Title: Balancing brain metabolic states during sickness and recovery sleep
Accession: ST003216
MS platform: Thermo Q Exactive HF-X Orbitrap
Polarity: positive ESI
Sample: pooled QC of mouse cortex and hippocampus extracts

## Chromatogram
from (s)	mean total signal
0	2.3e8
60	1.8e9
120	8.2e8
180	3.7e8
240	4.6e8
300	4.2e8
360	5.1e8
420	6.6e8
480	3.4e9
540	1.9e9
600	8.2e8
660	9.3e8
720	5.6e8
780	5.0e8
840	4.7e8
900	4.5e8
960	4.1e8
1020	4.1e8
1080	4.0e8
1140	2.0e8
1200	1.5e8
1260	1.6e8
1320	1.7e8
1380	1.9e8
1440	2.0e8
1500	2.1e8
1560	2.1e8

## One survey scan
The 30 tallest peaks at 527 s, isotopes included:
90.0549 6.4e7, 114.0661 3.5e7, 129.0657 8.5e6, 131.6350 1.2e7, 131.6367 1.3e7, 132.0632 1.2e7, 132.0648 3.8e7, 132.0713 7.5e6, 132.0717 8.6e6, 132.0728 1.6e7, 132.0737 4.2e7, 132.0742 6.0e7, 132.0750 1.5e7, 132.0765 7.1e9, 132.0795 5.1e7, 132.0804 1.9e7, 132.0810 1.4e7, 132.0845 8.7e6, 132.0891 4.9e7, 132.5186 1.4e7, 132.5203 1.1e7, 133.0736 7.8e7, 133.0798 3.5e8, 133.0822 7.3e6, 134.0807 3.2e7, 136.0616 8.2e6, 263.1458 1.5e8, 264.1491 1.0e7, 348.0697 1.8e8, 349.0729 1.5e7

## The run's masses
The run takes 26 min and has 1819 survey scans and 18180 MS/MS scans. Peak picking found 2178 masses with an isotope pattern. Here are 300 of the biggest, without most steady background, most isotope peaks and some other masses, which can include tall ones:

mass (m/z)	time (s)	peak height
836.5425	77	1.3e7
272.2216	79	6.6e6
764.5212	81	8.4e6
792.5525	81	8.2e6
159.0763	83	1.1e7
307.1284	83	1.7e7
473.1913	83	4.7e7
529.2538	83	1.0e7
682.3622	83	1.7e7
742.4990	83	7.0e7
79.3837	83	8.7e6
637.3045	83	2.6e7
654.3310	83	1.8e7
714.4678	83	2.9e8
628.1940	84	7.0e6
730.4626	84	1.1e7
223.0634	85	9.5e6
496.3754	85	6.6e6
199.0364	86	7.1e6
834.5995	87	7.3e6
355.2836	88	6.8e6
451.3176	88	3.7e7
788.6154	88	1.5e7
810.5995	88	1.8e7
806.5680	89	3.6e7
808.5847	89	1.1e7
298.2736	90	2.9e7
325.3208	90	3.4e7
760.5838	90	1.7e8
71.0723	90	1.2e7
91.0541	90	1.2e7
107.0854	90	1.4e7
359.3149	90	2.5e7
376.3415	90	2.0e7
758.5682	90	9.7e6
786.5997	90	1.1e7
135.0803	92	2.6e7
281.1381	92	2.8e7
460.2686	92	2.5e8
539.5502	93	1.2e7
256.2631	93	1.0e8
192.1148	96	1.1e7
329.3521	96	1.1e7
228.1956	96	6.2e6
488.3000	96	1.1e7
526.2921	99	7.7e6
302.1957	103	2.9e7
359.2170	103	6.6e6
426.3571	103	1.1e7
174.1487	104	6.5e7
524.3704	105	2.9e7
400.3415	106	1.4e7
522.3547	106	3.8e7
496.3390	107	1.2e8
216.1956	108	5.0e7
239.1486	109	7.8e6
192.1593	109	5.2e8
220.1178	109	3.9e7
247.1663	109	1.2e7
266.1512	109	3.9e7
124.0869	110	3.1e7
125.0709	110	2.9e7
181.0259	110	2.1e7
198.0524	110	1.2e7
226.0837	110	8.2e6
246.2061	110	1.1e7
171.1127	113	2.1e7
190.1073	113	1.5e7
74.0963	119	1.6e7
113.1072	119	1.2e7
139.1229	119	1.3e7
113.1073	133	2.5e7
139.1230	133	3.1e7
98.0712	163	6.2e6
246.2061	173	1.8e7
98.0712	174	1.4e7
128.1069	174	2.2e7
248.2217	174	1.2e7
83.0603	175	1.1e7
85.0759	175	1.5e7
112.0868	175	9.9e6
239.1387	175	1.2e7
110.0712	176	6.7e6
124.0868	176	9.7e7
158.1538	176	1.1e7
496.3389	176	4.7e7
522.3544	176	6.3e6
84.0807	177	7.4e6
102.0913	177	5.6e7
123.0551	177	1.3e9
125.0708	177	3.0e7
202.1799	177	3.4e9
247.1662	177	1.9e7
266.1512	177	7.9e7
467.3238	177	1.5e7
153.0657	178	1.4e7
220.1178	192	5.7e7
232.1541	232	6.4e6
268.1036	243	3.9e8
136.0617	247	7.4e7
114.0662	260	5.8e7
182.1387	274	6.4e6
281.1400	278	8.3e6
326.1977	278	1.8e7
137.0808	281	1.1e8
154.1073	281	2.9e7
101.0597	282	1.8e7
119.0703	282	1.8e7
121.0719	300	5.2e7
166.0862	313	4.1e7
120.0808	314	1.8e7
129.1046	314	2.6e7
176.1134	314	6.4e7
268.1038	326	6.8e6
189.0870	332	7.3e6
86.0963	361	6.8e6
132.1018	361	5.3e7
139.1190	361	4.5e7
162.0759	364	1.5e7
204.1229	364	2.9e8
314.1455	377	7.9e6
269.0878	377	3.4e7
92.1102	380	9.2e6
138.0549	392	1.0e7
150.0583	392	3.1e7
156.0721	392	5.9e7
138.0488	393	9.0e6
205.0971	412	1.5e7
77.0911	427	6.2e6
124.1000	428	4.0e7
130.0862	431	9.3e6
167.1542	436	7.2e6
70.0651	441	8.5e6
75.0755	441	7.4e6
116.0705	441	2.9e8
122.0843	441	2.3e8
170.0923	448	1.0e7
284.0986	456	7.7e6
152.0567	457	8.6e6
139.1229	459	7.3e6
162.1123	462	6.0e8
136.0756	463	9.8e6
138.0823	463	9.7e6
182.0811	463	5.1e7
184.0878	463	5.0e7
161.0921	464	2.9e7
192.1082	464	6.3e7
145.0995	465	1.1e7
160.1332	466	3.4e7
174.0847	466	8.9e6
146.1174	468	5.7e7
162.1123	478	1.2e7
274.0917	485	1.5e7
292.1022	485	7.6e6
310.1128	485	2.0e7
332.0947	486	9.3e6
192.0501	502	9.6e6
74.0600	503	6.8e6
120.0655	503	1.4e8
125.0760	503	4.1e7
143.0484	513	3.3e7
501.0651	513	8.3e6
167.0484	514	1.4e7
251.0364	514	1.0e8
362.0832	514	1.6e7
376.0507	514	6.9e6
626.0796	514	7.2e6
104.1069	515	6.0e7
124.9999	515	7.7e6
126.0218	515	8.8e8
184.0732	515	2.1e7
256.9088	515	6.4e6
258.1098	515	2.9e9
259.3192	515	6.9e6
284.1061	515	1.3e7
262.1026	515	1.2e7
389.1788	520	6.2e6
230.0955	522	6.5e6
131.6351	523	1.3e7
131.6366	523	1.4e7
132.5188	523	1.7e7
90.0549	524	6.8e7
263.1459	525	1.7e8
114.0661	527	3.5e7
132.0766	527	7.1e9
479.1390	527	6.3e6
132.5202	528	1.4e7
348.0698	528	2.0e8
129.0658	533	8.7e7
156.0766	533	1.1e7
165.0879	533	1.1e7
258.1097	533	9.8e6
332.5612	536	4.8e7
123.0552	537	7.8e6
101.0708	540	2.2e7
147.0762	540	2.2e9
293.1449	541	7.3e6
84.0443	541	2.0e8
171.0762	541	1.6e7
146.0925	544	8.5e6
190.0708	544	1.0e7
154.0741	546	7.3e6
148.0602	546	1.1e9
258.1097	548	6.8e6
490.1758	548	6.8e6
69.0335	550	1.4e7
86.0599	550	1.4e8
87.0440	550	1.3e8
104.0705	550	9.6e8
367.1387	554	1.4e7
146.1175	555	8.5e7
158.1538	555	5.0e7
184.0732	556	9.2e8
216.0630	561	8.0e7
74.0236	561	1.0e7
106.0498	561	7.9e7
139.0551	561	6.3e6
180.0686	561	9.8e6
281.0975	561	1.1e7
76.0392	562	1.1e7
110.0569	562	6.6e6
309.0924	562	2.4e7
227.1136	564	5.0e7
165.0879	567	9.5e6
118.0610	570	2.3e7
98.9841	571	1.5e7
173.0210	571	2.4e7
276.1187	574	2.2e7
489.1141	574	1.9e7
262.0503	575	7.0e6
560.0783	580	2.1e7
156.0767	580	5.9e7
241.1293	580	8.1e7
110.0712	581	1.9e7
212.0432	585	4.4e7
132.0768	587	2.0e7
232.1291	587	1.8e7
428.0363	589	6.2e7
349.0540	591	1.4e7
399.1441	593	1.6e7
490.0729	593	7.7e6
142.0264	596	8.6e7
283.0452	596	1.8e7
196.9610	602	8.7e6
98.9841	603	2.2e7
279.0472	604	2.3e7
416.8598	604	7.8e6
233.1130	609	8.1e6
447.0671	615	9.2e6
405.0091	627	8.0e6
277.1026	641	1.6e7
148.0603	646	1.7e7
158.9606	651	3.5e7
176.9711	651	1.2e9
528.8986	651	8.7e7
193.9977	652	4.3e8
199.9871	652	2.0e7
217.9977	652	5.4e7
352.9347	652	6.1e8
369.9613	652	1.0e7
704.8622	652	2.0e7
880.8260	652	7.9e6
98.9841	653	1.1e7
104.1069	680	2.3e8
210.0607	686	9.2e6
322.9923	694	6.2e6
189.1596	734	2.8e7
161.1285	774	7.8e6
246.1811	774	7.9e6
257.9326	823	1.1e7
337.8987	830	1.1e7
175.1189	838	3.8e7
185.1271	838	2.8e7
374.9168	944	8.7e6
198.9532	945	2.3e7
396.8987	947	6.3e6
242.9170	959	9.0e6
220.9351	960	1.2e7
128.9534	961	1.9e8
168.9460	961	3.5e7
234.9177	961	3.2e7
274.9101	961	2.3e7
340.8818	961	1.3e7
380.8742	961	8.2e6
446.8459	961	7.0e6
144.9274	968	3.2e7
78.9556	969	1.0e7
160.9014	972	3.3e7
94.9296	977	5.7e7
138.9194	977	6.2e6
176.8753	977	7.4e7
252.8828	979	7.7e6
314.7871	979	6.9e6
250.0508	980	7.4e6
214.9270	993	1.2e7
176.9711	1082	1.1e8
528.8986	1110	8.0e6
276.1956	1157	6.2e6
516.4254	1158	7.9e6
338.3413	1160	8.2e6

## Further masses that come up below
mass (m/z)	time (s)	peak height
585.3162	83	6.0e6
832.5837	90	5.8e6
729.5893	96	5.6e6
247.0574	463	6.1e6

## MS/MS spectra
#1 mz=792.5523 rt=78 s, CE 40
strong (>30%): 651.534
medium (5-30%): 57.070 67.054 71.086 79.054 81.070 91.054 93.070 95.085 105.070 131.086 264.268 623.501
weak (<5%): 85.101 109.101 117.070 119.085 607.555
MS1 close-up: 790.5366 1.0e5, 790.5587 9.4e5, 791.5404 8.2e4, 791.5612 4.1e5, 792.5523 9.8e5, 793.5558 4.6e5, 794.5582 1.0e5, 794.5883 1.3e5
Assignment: Level 3: PE 40:6 | C45H78NO8P | [M+H]+.
Peak formulas, by exact mass: 651.534 C43H71O4+; 264.268 C18H34N+; 131.086 C10H11+; 117.070 C9H9+; 109.101 C8H13+; 105.070 C8H9+; 95.085 C7H11+; 93.070 C7H9+; 91.054 C7H7+; 85.101 C6H13+; 81.070 C6H9+; 79.054 C6H7+; 71.086 C5H11+; 67.054 C5H7+; 57.070 C4H9+

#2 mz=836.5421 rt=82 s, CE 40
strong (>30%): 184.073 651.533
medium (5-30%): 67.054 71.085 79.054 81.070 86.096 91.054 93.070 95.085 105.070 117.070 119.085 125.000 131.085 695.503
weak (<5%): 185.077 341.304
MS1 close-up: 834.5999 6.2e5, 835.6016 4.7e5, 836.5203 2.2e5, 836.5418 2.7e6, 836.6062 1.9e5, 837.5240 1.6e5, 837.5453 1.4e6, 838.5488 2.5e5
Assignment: Level 3: PS 40:6 | C46H78NO10P | [M+H]+. Sum composition; the individual chains are not resolved.
Peak formulas, by exact mass: 341.304 C21H41O3+; 131.085 C10H11+; 119.085 C9H11+; 117.070 C9H9+; 105.070 C8H9+; 95.085 C7H11+; 93.070 C7H9+; 91.054 C7H7+; 81.070 C6H9+; 79.054 C6H7+; 71.085 C5H11+; 67.054 C5H7+

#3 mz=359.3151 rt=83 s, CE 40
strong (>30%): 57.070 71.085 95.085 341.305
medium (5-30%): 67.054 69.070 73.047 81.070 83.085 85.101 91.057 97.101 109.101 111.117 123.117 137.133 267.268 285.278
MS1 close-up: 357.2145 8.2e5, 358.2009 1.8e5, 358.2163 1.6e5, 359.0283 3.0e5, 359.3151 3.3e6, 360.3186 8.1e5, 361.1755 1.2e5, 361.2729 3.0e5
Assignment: [M+H]+ of MG 18:0, C21H42O4; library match, given at the level the spectrum supports. Branching and the place of the chain on the backbone are not determined. Compound class: monoacylglycerol.
Peak formulas, by exact mass: 341.305 C21H41O3+ (H2O lost); 285.278 C18H37O2+ (C3H6O2 lost); 267.268 C18H35O+ (C3H8O3 lost); 137.133 C10H17+; 123.117 C9H15+; 111.117 C8H15+; 109.101 C8H13+; 97.101 C7H13+; 95.085 C7H11+; 85.101 C6H13+; 83.085 C6H11+; 81.070 C6H9+; 71.085 C5H11+; 69.070 C5H9+; 67.054 C5H7+; 57.070 C4H9+

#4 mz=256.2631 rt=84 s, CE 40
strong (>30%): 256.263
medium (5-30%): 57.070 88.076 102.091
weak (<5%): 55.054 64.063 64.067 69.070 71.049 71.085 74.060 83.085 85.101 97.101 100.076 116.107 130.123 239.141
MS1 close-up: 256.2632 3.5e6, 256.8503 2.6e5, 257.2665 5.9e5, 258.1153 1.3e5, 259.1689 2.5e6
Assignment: Neutral formula C16H33NO ([M+H]+); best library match Palmitamide, SMILES C(CCCC)CCCCCCCCCCC(N)=O. Shorthand FA 16:0 amide. The spectrum does not place double bonds or branches. Belongs to Fatty Acyls.
Peak formulas, by exact mass: 256.263 C16H34NO+ (precursor); 130.123 C7H16NO+; 116.107 C6H14NO+; 102.091 C5H12NO+; 100.076 C5H10NO+; 97.101 C7H13+; 88.076 C4H10NO+; 85.101 C6H13+; 83.085 C6H11+; 74.060 C3H8NO+; 71.085 C5H11+; 71.049 C4H7O+; 69.070 C5H9+; 57.070 C4H9+; 55.054 C4H7+

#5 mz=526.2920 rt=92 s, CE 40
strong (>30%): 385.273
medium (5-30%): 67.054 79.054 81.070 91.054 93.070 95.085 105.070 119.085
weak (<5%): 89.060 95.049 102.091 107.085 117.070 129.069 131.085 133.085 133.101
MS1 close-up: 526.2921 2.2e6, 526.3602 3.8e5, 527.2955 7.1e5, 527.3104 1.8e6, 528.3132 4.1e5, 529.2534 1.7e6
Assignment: Lipid: LPE 22:6 (C27H44NO7P, [M+H]+).
Peak formulas, by exact mass: 385.273 C25H37O3+; 133.101 C10H13+; 119.085 C9H11+; 117.070 C9H9+; 107.085 C8H11+; 105.070 C8H9+; 95.085 C7H11+; 93.070 C7H9+; 91.054 C7H7+; 81.070 C6H9+; 79.054 C6H7+; 67.054 C5H7+

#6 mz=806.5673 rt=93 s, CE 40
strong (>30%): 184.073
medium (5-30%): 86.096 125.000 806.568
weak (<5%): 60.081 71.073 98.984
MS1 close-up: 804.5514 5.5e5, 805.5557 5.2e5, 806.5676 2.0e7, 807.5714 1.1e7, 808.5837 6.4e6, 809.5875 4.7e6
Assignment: Lipid: PC 38:6 (C46H80NO8P, [M+H]+). Sum composition; the individual chains are not resolved.
Peak formulas, by exact mass: 806.568 C46H81NO8P+ (precursor); 184.073 C5H15NO4P+; 125.000 C2H6O4P+; 86.096 C5H12N+; 60.081 C3H10N+

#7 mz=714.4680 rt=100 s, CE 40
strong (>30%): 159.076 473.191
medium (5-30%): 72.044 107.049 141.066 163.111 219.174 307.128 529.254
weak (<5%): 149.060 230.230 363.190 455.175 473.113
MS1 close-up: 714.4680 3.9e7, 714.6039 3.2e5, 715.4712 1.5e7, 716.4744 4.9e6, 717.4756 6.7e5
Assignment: [M+NH4]+ of C40H60N2O8, probably Antioxidant 697, CC(C)(C)c1cc(CCC(=O)OCCNC(=O)C(=O)NCCOC(=O)CCc2cc(C(C)(C)C)c(O)c(C(C)(C)C)c2)cc(C(C)(C)C)c1O. Confidence 0.87.
Candidates for C40H60N2O8 [M+NH4]+, with the chance of each: Antioxidant 697, CC(C)(C)c1cc(CCC(=O)OCCNC(=O)C(=O)NCCOC(=O)CCc2cc(C(C)(C)C)c(O)c(C(C)(C)C)c2)cc(C(C)(C)C)c1O, p=87%; other, p=13%
Peak formulas, by exact mass: 529.254 C28H37N2O8+; 473.191 C24H29N2O8+; 363.190 C19H27N2O5+; 307.128 C15H19N2O5+; 219.174 C15H23O+ from *Cc1cc(C(C)(C)C)c(O)c(C(C)(C)C)c1; 163.111 C11H15O+; 159.076 C6H11N2O3+; 141.066 C6H9N2O2+; 107.049 C7H7O+ hydroxybenzyl; 72.044 C3H6NO+

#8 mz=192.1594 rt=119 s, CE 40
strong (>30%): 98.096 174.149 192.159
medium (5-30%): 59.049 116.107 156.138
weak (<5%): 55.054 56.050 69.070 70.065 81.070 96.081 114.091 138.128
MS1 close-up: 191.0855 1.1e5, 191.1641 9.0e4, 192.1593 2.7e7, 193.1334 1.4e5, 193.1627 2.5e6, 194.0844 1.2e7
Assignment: Triisopropanolamine, C9H21NO3, [M+H]+, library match (level 2). SMILES CC(O)CN(CC(C)O)CC(C)O.
Peak formulas, by exact mass: 192.159 C9H22NO3+ (precursor); 174.149 C9H20NO2+ (H2O lost); 156.138 C9H18NO+ (2 H2O lost); 138.128 C9H16N+ (3 H2O lost); 116.107 C6H14NO+ (C3H8O2 lost); 114.091 C6H12NO+; 98.096 C6H12N+; 96.081 C6H10N+; 81.070 C6H9+; 59.049 C3H7O+

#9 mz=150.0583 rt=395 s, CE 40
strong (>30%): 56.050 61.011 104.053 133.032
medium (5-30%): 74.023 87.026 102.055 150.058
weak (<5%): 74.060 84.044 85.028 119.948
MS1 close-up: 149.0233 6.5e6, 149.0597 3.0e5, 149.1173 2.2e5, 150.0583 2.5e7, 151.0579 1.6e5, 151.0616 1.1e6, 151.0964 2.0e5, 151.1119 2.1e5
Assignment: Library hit: Methionine; C5H11NO2S; [M+H]+; C(CC(N)C(=O)O)SC. Stereochemistry is not determined.
Peak formulas, by exact mass: 150.058 C5H12NO2S+ (precursor); 133.032 C5H9O2S+ (NH3 lost); 104.053 C4H10NS+ (CH2O2 lost); 102.055 C4H8NO2+ (CH4S lost); 87.026 C4H7S+ (CH5NO2 lost); 85.028 C4H5O2+; 84.044 C4H6NO+; 74.060 C3H8NO+ (C2H4OS lost); 74.023 C2H4NO2+ (C3H8S lost); 61.011 C2H5S+ (C3H7NO2 lost); 56.050 C3H6N+ (C2H6O2S lost)

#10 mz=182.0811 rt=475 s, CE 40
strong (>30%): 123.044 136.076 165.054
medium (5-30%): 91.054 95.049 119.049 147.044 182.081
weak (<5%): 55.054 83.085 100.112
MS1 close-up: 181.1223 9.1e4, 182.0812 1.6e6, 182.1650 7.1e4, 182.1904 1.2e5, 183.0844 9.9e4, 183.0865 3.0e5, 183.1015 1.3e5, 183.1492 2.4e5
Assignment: Tyrosine, C9H11NO3, [M+H]+, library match (level 2). SMILES C(N)(Cc1ccc(O)cc1)C(=O)O Isomers are not excluded.
Peak formulas, by exact mass: 182.081 C9H12NO3+ (precursor); 165.054 C9H9O3+ (NH3 lost); 147.044 C9H7O2+ (H2O + NH3 lost); 136.076 C8H10NO+ (CH2O2 lost); 123.044 C7H7O2+ (C2H5NO lost); 119.049 C8H7O+ (CH5NO2 lost); 95.049 C6H7O+ (C3H5NO2 lost); 91.054 C7H7+ (C2H5NO3 lost)

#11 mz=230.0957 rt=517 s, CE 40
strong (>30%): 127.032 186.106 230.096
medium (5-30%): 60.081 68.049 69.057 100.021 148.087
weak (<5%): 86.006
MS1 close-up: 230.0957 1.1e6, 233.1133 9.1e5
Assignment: C9H15N3O2S, seen as [M+H]+. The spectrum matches Ergothioneine, c1(CC(C(=O)[O-])[N+](C)(C)C)c[nH]c(=S)[nH]1 (MSI level 2). Isomers are not excluded.
Peak formulas, by exact mass: 230.096 C9H16N3O2S+ (precursor); 186.106 C8H16N3S+ (CO2 lost); 127.032 C5H7N2S+; 100.021 C4H6NS+; 86.006 C3H4NS+; 68.049 C4H6N+; 60.081 C3H10N+ protonated trimethylamine

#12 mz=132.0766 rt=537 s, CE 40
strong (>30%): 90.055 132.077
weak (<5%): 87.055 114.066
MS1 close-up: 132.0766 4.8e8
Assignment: [M+H]+ of C4H9N3O2, probably Creatine, CN(CC(=O)O)C(=N)N. Confidence 0.86. Class: Carboxylic acids and derivatives.
Candidates for C4H9N3O2 [M+H]+, with the chance of each: Creatine, CN(CC(=O)O)C(=N)N, p=86%; other, p=14%
Peak formulas, by exact mass: 132.077 C4H10N3O2+ (precursor); 90.055 C3H8NO2+ (CH2N2 lost); 87.055 C3H7N2O+ (CH3NO lost)

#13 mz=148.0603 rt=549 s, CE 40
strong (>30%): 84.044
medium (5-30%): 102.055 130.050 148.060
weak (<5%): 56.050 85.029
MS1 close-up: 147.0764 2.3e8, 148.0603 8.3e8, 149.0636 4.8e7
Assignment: [M+H]+ of glutamic acid (C5H9NO4); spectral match. NC(CCC(=O)O)C(=O)O A positional isomer or stereoisomer could give the same spectrum. Compound class: Organic acids and derivatives / Carboxylic acids and derivatives.
Peak formulas, by exact mass: 148.060 C5H10NO4+ (precursor); 130.050 C5H8NO3+ (H2O lost); 102.055 C4H8NO2+ (CH2O2 lost); 85.029 C4H5O2+ (CH5NO2 lost); 84.044 C4H6NO+ (CH2O2 + H2O lost); 56.050 C3H6N+ (C2H4O4 lost)

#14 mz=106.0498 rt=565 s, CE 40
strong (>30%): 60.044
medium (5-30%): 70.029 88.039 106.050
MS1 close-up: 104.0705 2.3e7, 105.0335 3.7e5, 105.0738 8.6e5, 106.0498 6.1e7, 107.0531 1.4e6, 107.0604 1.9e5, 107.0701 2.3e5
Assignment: Best structure, with high confidence: SERINE, NC(CO)C(=O)O (C3H7NO3, [M+H]+). Confidence 0.92.
Candidates for C3H7NO3 [M+H]+, with the chance of each: SERINE, NC(CO)C(=O)O, p=92%; other, p=8%
Peak formulas, by exact mass: 106.050 C3H8NO3+ (precursor); 88.039 C3H6NO2+ (H2O lost); 70.029 C3H4NO+ (2 H2O lost); 60.044 C2H6NO+ (CH2O2 lost)

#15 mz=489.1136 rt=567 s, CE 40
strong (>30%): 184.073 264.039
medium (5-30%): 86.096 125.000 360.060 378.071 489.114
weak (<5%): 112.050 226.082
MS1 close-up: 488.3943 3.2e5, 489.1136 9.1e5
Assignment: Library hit: Citicoline; C14H26N4O11P2; [M+H]+; [N+](C)(C)(C)CCOP(=O)([O-])OP(=O)(O)OCC1OC(n2ccc(N)nc2=O)C(O)C1O. Belongs to Nucleosides, nucleotides, and analogues / Pyrimidine nucleotides.
Peak formulas, by exact mass: 489.114 C14H27N4O11P2+ (precursor); 226.082 C9H12N3O4+ from *CC1OC(n2ccc(N)nc2=O)C(O)C1O; 184.073 C5H15NO4P+ phosphocholine head group; 125.000 C2H6O4P+; 112.050 C4H6N3O+ from *n1ccc(N)nc1=O; 86.096 C5H12N+

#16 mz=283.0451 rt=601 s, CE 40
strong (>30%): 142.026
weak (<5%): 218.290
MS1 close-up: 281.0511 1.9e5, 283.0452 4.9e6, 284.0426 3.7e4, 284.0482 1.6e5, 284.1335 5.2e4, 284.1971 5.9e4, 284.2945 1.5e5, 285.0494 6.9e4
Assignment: [2M+H]+ of C2H8NO4P, probably Ethanolamine phosphate, NCCOP(=O)(O)O. This ion alone may not settle the call. Confidence 0.76.
Peak formulas, by exact mass: 142.026 C2H9NO4P+

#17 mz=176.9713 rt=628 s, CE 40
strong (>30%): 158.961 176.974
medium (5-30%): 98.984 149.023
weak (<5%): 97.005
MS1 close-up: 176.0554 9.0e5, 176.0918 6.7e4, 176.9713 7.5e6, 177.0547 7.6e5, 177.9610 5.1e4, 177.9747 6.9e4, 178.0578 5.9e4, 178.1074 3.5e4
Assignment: [M+H]+ of CH6O6P2; a weak lead is Medronic acid, O=P(O)(O)CP(=O)(O)O or something close to it. Confidence 0.52. Class: Organic phosphonic acids and derivatives.
Candidates for CH6O6P2 [M+H]+, with the chance of each: Medronic acid, O=P(O)(O)CP(=O)(O)O, p=48%; other, p=52%
Peak formulas, by exact mass: 158.961 CH5O5P2+ (H2O lost)

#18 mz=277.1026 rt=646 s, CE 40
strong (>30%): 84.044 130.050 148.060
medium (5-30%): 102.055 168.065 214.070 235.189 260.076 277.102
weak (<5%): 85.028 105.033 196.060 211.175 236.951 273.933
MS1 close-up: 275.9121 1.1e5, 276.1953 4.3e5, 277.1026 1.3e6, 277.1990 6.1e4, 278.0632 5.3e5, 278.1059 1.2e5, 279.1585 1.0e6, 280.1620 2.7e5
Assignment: Putatively .gamma.-Glutamyl-L-glutamic Acid (C10H16N2O7, [M+H]+): O=C(CCC(N)C(=O)O)NC(CCC(=O)O)C(=O)O.
Peak formulas, by exact mass: 277.102 C10H17N2O7+ (precursor); 260.076 C10H14NO7+ (NH3 lost); 214.070 C9H12NO5+ (CH5NO2 lost); 196.060 C9H10NO4+; 168.065 C8H10NO3+; 148.060 C5H10NO4+ from *NC(CCC(=O)O)C(=O)O; 130.050 C5H8NO3+ from *C(=O)CCC(N)C(=O)O; 102.055 C4H8NO2+ from *CCC(N)C(=O)O; 85.028 C4H5O2+; 84.044 C4H6NO+

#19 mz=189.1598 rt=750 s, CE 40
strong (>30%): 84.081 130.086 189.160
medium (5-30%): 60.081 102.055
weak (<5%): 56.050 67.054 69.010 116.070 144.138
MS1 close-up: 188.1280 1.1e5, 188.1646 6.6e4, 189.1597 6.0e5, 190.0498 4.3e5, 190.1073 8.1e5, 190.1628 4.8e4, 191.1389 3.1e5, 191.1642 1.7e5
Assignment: Putatively Nepsilon,nepsilon,nepsilon-trimethyllysine (C9H20N2O2, [M+H]+): C[N+](C)(C)CCCCC(N)C(=O)[O-].
Peak formulas, by exact mass: 189.160 C9H21N2O2+ (precursor); 144.138 C8H18NO+ (CH3NO lost); 130.086 C6H12NO2+ (C3H9N lost); 84.081 C5H10N+; 67.054 C5H7+; 60.081 C3H10N+ protonated trimethylamine; 56.050 C3H6N+

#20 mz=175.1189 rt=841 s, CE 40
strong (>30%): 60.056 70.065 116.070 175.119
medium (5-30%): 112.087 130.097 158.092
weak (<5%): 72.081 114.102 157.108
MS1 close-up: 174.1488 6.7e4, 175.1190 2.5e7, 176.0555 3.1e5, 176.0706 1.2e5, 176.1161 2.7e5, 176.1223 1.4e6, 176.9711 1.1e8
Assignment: C6H14N4O2, seen as [M+H]+. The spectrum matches Arginine, N=C(N)NCCCC(N)C(=O)O (MSI level 2).
Peak formulas, by exact mass: 175.119 C6H15N4O2+ (precursor); 158.092 C6H12N3O2+ (NH3 lost); 157.108 C6H13N4O+ (H2O lost); 130.097 C5H12N3O+ (CH3NO lost); 116.070 C5H10NO2+ from *CCCC(N)C(=O)O; 114.102 C5H12N3+ (CH3NO2 lost); 112.087 C5H10N3+ (CH5NO2 lost); 72.081 C4H10N+; 70.065 C4H8N+

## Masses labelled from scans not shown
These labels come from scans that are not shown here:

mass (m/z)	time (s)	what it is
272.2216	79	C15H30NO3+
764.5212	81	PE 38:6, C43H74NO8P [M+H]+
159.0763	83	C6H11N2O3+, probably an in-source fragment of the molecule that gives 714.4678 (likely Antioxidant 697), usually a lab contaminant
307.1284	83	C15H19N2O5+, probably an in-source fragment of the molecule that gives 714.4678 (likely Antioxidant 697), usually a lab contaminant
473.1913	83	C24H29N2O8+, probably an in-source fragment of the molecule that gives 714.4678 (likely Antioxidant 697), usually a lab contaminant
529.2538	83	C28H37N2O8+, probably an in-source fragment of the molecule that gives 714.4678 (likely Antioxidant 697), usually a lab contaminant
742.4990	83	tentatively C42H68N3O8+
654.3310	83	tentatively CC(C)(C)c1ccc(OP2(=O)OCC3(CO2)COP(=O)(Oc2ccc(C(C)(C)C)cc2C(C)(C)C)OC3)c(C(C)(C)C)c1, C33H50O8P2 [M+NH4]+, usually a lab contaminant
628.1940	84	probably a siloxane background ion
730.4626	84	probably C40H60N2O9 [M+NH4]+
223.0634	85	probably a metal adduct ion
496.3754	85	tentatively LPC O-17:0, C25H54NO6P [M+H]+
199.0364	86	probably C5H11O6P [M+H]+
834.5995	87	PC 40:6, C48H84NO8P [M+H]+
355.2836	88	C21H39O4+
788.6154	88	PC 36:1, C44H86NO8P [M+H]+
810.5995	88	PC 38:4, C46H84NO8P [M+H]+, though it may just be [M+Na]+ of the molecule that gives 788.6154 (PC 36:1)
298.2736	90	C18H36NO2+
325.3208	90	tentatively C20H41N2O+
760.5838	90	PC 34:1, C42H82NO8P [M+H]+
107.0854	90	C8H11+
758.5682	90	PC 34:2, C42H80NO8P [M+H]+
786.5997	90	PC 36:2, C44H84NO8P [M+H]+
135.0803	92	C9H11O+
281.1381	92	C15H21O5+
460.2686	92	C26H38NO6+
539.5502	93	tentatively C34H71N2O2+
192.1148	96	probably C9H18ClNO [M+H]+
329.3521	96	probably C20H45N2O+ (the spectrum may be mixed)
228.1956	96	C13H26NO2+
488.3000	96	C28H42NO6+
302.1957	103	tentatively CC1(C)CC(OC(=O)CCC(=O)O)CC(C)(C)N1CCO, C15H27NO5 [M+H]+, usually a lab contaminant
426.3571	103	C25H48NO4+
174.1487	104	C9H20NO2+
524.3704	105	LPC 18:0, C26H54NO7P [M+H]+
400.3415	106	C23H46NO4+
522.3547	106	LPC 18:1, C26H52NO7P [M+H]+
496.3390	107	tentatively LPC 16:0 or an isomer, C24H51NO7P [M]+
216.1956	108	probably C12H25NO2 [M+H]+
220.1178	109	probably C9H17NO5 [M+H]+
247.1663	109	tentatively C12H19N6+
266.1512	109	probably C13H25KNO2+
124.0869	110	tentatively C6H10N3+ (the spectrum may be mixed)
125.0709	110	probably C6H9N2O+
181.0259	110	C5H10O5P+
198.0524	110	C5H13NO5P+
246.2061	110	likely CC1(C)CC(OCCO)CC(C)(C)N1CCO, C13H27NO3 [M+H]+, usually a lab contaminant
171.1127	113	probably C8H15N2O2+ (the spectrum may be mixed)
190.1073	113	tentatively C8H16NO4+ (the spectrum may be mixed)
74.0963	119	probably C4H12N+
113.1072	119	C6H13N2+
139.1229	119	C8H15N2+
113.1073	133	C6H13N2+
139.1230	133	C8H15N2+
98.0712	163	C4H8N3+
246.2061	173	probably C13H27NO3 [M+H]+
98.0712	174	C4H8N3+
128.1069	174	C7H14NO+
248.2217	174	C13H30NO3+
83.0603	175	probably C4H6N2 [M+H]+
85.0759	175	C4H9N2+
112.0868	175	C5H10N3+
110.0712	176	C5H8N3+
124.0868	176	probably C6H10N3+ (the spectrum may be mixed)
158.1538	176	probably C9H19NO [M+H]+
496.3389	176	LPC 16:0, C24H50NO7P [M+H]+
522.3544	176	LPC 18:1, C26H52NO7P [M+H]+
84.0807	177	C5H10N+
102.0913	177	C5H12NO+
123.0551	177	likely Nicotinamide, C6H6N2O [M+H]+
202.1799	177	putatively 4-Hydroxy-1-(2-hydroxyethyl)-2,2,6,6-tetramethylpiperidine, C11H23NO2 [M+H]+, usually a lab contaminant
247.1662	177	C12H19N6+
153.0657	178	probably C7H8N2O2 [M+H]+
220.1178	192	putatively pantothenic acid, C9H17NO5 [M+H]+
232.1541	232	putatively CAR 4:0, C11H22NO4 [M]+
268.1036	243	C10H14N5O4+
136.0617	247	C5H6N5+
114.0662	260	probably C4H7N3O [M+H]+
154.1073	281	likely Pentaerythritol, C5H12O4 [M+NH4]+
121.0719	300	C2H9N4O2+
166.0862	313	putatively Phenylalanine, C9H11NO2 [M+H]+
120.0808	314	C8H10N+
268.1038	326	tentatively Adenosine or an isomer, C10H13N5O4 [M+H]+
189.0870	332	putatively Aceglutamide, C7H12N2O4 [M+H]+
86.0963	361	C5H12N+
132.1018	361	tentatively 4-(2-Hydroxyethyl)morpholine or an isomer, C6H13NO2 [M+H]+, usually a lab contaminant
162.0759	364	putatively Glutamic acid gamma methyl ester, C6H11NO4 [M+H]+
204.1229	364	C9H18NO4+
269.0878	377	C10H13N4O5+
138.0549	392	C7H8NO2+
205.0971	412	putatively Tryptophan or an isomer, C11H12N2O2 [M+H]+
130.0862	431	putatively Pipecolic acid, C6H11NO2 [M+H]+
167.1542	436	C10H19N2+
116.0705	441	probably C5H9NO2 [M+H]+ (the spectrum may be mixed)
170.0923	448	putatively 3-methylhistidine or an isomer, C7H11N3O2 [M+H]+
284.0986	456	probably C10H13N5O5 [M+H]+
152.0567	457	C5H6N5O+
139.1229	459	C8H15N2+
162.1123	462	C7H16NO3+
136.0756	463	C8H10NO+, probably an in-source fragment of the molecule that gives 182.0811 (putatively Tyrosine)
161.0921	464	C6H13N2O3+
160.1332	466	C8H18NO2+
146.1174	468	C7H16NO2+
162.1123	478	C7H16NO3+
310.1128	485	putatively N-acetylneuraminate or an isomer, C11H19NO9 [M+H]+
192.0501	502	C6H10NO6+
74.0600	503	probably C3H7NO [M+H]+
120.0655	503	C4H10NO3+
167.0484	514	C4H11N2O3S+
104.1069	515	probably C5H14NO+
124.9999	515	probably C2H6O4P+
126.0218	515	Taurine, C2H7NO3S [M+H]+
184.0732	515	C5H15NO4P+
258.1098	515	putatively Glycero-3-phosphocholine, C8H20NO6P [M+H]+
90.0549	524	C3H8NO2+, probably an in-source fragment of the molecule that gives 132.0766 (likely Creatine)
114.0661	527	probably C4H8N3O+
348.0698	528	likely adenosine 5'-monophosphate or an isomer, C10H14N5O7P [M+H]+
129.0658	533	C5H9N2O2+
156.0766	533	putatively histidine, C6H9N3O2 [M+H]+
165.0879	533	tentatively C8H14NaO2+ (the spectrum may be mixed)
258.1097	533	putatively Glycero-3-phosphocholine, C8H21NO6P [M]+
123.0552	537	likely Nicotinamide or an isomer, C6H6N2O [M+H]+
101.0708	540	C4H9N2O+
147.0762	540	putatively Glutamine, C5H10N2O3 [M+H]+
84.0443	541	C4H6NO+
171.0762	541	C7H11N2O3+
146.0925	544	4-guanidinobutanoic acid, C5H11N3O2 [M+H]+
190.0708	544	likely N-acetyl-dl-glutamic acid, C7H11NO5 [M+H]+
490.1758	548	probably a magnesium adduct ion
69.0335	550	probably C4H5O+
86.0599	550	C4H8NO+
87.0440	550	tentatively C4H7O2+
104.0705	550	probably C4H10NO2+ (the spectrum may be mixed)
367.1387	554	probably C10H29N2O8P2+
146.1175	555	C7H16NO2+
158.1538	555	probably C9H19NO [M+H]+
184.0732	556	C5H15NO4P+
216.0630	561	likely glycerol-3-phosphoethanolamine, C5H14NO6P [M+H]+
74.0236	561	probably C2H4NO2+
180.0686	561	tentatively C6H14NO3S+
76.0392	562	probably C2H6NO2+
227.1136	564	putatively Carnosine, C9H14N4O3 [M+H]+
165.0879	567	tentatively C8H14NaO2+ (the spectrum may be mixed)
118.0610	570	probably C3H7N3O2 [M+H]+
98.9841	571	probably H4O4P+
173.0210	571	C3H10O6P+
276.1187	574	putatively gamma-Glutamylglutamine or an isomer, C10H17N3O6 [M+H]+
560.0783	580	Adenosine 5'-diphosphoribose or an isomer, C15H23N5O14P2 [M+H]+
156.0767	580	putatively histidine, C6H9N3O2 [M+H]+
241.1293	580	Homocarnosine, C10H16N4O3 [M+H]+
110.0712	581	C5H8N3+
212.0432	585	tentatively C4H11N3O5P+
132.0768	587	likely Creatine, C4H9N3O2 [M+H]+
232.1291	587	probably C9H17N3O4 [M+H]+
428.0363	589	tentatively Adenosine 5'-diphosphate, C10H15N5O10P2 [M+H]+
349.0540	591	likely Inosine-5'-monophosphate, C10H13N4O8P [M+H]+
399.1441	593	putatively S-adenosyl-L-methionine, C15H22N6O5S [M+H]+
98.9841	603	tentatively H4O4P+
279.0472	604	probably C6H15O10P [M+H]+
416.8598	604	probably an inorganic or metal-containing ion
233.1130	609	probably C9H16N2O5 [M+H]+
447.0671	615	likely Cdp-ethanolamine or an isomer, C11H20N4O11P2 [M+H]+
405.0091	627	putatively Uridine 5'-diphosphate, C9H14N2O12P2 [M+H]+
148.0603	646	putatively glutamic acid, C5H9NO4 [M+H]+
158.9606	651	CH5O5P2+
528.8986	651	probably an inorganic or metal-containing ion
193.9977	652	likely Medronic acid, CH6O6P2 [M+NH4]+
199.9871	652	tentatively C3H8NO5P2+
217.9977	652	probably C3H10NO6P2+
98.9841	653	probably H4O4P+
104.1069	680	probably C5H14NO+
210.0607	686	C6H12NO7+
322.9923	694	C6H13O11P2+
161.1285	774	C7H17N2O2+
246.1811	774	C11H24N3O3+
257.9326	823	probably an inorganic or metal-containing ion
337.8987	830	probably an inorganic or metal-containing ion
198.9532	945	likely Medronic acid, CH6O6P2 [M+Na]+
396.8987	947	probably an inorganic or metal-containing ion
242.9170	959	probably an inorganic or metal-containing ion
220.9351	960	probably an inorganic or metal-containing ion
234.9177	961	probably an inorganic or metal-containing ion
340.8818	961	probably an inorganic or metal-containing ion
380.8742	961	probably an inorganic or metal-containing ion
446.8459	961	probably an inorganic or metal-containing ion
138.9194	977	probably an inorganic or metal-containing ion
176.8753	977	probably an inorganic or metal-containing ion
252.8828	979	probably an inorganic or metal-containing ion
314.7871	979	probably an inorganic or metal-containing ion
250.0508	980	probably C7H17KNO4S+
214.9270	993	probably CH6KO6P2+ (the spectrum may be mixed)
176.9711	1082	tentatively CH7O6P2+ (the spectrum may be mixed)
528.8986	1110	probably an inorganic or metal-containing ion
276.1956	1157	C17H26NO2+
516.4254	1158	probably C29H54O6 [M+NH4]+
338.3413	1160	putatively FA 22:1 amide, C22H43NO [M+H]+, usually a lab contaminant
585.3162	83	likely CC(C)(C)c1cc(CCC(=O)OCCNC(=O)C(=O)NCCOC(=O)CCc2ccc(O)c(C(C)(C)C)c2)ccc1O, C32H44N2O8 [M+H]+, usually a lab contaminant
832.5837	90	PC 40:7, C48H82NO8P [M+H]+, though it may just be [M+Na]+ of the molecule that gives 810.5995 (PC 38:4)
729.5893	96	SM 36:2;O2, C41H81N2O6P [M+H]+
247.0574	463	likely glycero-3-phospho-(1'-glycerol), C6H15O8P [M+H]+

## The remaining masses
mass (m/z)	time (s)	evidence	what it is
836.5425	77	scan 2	PS 40:6, C46H78NO10P [M+H]+
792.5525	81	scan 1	PE 40:6, C45H78NO8P [M+H]+
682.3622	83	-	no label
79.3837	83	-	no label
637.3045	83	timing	probably [M+H]+ of the molecule that gives 654.3310 (C33H50O8P2), usually a lab contaminant
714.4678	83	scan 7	likely Antioxidant 697, C40H60N2O8 [M+NH4]+, usually a lab contaminant
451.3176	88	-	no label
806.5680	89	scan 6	PC 38:6, C46H80NO8P [M+H]+
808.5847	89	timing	probably [M+Na]+ of the molecule that gives 786.5997 (PC 36:2)
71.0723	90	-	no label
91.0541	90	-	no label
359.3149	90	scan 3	putatively MG 18:0, C21H42O4 [M+H]+
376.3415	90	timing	probably [M+NH4]+ of the molecule that gives 359.3149 (putatively MG 18:0)
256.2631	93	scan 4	putatively Palmitamide or an isomer, C16H33NO [M+H]+, usually a lab contaminant
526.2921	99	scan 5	LPE 22:6, C27H44NO7P [M+H]+
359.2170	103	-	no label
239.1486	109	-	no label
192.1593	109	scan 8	putatively Triisopropanolamine, C9H21NO3 [M+H]+, usually a lab contaminant
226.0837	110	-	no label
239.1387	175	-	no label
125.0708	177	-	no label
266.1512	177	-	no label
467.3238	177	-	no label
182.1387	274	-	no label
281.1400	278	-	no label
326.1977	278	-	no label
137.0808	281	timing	probably [M+H]+ of the molecule that gives 154.1073 (likely Pentaerythritol)
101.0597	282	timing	probably [M+H-2H2O]+ of the molecule that gives 154.1073 (likely Pentaerythritol)
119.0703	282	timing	probably [M+H-H2O]+ of the molecule that gives 154.1073 (likely Pentaerythritol)
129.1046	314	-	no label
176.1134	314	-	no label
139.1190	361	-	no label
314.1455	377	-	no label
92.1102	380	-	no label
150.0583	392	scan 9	putatively Methionine, C5H11NO2S [M+H]+
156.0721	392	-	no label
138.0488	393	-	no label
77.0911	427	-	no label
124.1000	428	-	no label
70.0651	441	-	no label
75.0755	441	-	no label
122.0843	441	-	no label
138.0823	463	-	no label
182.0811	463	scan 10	putatively Tyrosine, C9H11NO3 [M+H]+
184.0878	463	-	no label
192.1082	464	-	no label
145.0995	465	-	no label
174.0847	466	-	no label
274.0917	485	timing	probably [M+H-2H2O]+ of the molecule that gives 310.1128 (putatively N-acetylneuraminate or an isomer)
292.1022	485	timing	probably [M+H-H2O]+ of the molecule that gives 310.1128 (putatively N-acetylneuraminate or an isomer)
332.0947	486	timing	probably [M+Na]+ of the molecule that gives 310.1128 (putatively N-acetylneuraminate or an isomer)
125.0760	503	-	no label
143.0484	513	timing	probably [M+NH4]+ of the molecule that gives 126.0218 (Taurine)
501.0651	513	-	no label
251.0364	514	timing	probably [2M+H]+ of the molecule that gives 126.0218 (Taurine)
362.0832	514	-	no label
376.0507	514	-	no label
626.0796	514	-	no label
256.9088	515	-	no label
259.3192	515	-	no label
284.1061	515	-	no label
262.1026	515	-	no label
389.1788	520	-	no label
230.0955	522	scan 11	putatively Ergothioneine, C9H15N3O2S [M+H]+
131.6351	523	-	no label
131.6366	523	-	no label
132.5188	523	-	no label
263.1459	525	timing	probably [2M+H]+ of the molecule that gives 132.0766 (likely Creatine)
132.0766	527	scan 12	likely Creatine, C4H9N3O2 [M+H]+
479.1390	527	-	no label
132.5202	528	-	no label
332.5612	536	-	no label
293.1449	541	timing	probably [2M+H]+ of the molecule that gives 147.0762 (putatively Glutamine)
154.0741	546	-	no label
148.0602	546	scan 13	putatively glutamic acid, C5H9NO4 [M+H]+
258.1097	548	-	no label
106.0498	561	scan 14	SERINE, C3H7NO3 [M+H]+
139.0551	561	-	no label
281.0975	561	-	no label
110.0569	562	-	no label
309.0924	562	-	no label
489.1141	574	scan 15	putatively Citicoline, C14H26N4O11P2 [M+H]+
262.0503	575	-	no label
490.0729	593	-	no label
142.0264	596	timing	probably [M+H]+ of the molecule that gives 283.0452 (likely Ethanolamine phosphate)
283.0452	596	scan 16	likely Ethanolamine phosphate, C2H8NO4P [2M+H]+
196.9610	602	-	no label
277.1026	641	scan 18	putatively .gamma.-Glutamyl-L-glutamic Acid, C10H16N2O7 [M+H]+
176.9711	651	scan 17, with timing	probably [M+H]+ of the molecule that gives 193.9977 (likely Medronic acid)
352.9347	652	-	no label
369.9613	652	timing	probably [2M+NH4]+ of the molecule that gives 193.9977 (likely Medronic acid)
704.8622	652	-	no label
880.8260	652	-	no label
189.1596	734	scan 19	putatively Nepsilon,nepsilon,nepsilon-trimethyllysine, C9H20N2O2 [M+H]+
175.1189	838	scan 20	putatively Arginine, C6H14N4O2 [M+H]+
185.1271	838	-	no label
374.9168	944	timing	probably [2M+Na]+ of the molecule that gives 198.9532 (likely Medronic acid)
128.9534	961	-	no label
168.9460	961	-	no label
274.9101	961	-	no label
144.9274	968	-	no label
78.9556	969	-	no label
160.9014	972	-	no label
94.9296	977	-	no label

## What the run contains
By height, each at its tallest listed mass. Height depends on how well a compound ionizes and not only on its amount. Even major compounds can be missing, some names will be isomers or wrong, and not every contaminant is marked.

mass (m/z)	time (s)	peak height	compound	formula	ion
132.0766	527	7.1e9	likely Creatine	C4H9N3O2	[M+H]+
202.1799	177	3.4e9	putatively 4-Hydroxy-1-(2-hydroxyethyl)-2,2,6,6-tetramethylpiperidine, usually a lab contaminant	C11H23NO2	[M+H]+
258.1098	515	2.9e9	putatively Glycero-3-phosphocholine	C8H20NO6P	[M+H]+
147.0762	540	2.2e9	putatively Glutamine	C5H10N2O3	[M+H]+
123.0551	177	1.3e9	likely Nicotinamide	C6H6N2O	[M+H]+
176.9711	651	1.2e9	likely Medronic acid	CH6O6P2	probably [M+H]+
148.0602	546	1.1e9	putatively glutamic acid	C5H9NO4	[M+H]+
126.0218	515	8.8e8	Taurine	C2H7NO3S	[M+H]+
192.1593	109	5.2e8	putatively Triisopropanolamine, usually a lab contaminant	C9H21NO3	[M+H]+
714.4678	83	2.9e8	likely Antioxidant 697, usually a lab contaminant	C40H60N2O8	[M+NH4]+
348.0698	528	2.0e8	likely adenosine 5'-monophosphate or an isomer	C10H14N5O7P	[M+H]+
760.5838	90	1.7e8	PC 34:1	C42H82NO8P	[M+H]+
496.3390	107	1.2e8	tentatively LPC 16:0 or an isomer	C24H51NO7P	[M]+
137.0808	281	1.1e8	likely Pentaerythritol	C5H12O4	probably [M+H]+
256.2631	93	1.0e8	putatively Palmitamide or an isomer, usually a lab contaminant	C16H33NO	[M+H]+
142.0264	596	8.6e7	likely Ethanolamine phosphate	C2H8NO4P	probably [M+H]+
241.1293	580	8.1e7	Homocarnosine	C10H16N4O3	[M+H]+
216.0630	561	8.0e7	likely glycerol-3-phosphoethanolamine	C5H14NO6P	[M+H]+
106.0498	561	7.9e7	SERINE	C3H7NO3	[M+H]+
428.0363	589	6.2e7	tentatively Adenosine 5'-diphosphate	C10H15N5O10P2	[M+H]+
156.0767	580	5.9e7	putatively histidine	C6H9N3O2	[M+H]+
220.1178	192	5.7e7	putatively pantothenic acid	C9H17NO5	[M+H]+
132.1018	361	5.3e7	tentatively 4-(2-Hydroxyethyl)morpholine or an isomer, usually a lab contaminant	C6H13NO2	[M+H]+
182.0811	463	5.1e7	putatively Tyrosine	C9H11NO3	[M+H]+
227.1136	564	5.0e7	putatively Carnosine	C9H14N4O3	[M+H]+
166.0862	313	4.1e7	putatively Phenylalanine	C9H11NO2	[M+H]+
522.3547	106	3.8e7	LPC 18:1	C26H52NO7P	[M+H]+
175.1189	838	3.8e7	putatively Arginine	C6H14N4O2	[M+H]+
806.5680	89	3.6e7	PC 38:6	C46H80NO8P	[M+H]+
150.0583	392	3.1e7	putatively Methionine	C5H11NO2S	[M+H]+
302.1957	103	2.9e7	tentatively CC1(C)CC(OC(=O)CCC(=O)O)CC(C)(C)N1CCO, usually a lab contaminant	C15H27NO5	[M+H]+
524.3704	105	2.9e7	LPC 18:0	C26H54NO7P	[M+H]+
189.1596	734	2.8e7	putatively Nepsilon,nepsilon,nepsilon-trimethyllysine	C9H20N2O2	[M+H]+
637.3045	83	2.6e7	tentatively CC(C)(C)c1ccc(OP2(=O)OCC3(CO2)COP(=O)(Oc2ccc(C(C)(C)C)cc2C(C)(C)C)OC3)c(C(C)(C)C)c1, usually a lab contaminant	C33H50O8P2	probably [M+H]+
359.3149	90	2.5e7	putatively MG 18:0	C21H42O4	[M+H]+
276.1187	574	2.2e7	putatively gamma-Glutamylglutamine or an isomer	C10H17N3O6	[M+H]+
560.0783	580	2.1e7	Adenosine 5'-diphosphoribose or an isomer	C15H23N5O14P2	[M+H]+
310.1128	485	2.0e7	putatively N-acetylneuraminate or an isomer	C11H19NO9	[M+H]+
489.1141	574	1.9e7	putatively Citicoline	C14H26N4O11P2	[M+H]+
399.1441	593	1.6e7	putatively S-adenosyl-L-methionine	C15H22N6O5S	[M+H]+
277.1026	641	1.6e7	putatively .gamma.-Glutamyl-L-glutamic Acid	C10H16N2O7	[M+H]+
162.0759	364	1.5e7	putatively Glutamic acid gamma methyl ester	C6H11NO4	[M+H]+
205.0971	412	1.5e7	putatively Tryptophan or an isomer	C11H12N2O2	[M+H]+
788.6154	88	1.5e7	PC 36:1	C44H86NO8P	[M+H]+
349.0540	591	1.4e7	likely Inosine-5'-monophosphate	C10H13N4O8P	[M+H]+
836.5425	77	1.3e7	PS 40:6	C46H78NO10P	[M+H]+
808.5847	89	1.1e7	PC 36:2	C44H84NO8P	probably [M+Na]+
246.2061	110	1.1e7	likely CC1(C)CC(OCCO)CC(C)(C)N1CCO, usually a lab contaminant	C13H27NO3	[M+H]+
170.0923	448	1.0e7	putatively 3-methylhistidine or an isomer	C7H11N3O2	[M+H]+
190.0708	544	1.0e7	likely N-acetyl-dl-glutamic acid	C7H11NO5	[M+H]+
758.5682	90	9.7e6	PC 34:2	C42H80NO8P	[M+H]+
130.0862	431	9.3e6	putatively Pipecolic acid	C6H11NO2	[M+H]+
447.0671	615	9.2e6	likely Cdp-ethanolamine or an isomer	C11H20N4O11P2	[M+H]+
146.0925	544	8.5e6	4-guanidinobutanoic acid	C5H11N3O2	[M+H]+
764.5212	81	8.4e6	PE 38:6	C43H74NO8P	[M+H]+
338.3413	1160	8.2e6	putatively FA 22:1 amide, usually a lab contaminant	C22H43NO	[M+H]+
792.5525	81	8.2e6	PE 40:6	C45H78NO8P	[M+H]+
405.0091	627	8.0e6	putatively Uridine 5'-diphosphate	C9H14N2O12P2	[M+H]+
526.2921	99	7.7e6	LPE 22:6	C27H44NO7P	[M+H]+
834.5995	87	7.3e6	PC 40:6	C48H84NO8P	[M+H]+
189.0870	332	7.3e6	putatively Aceglutamide	C7H12N2O4	[M+H]+
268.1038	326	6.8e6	tentatively Adenosine or an isomer	C10H13N5O4	[M+H]+
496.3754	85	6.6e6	tentatively LPC O-17:0	C25H54NO6P	[M+H]+
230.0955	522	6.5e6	putatively Ergothioneine	C9H15N3O2S	[M+H]+
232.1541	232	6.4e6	putatively CAR 4:0	C11H22NO4	[M]+
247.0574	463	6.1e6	likely glycero-3-phospho-(1'-glycerol)	C6H15O8P	[M+H]+
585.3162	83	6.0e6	likely CC(C)(C)c1cc(CCC(=O)OCCNC(=O)C(=O)NCCOC(=O)CCc2ccc(O)c(C(C)(C)C)c2)ccc1O, usually a lab contaminant	C32H44N2O8	[M+H]+
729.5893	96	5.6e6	SM 36:2;O2	C41H81N2O6P	[M+H]+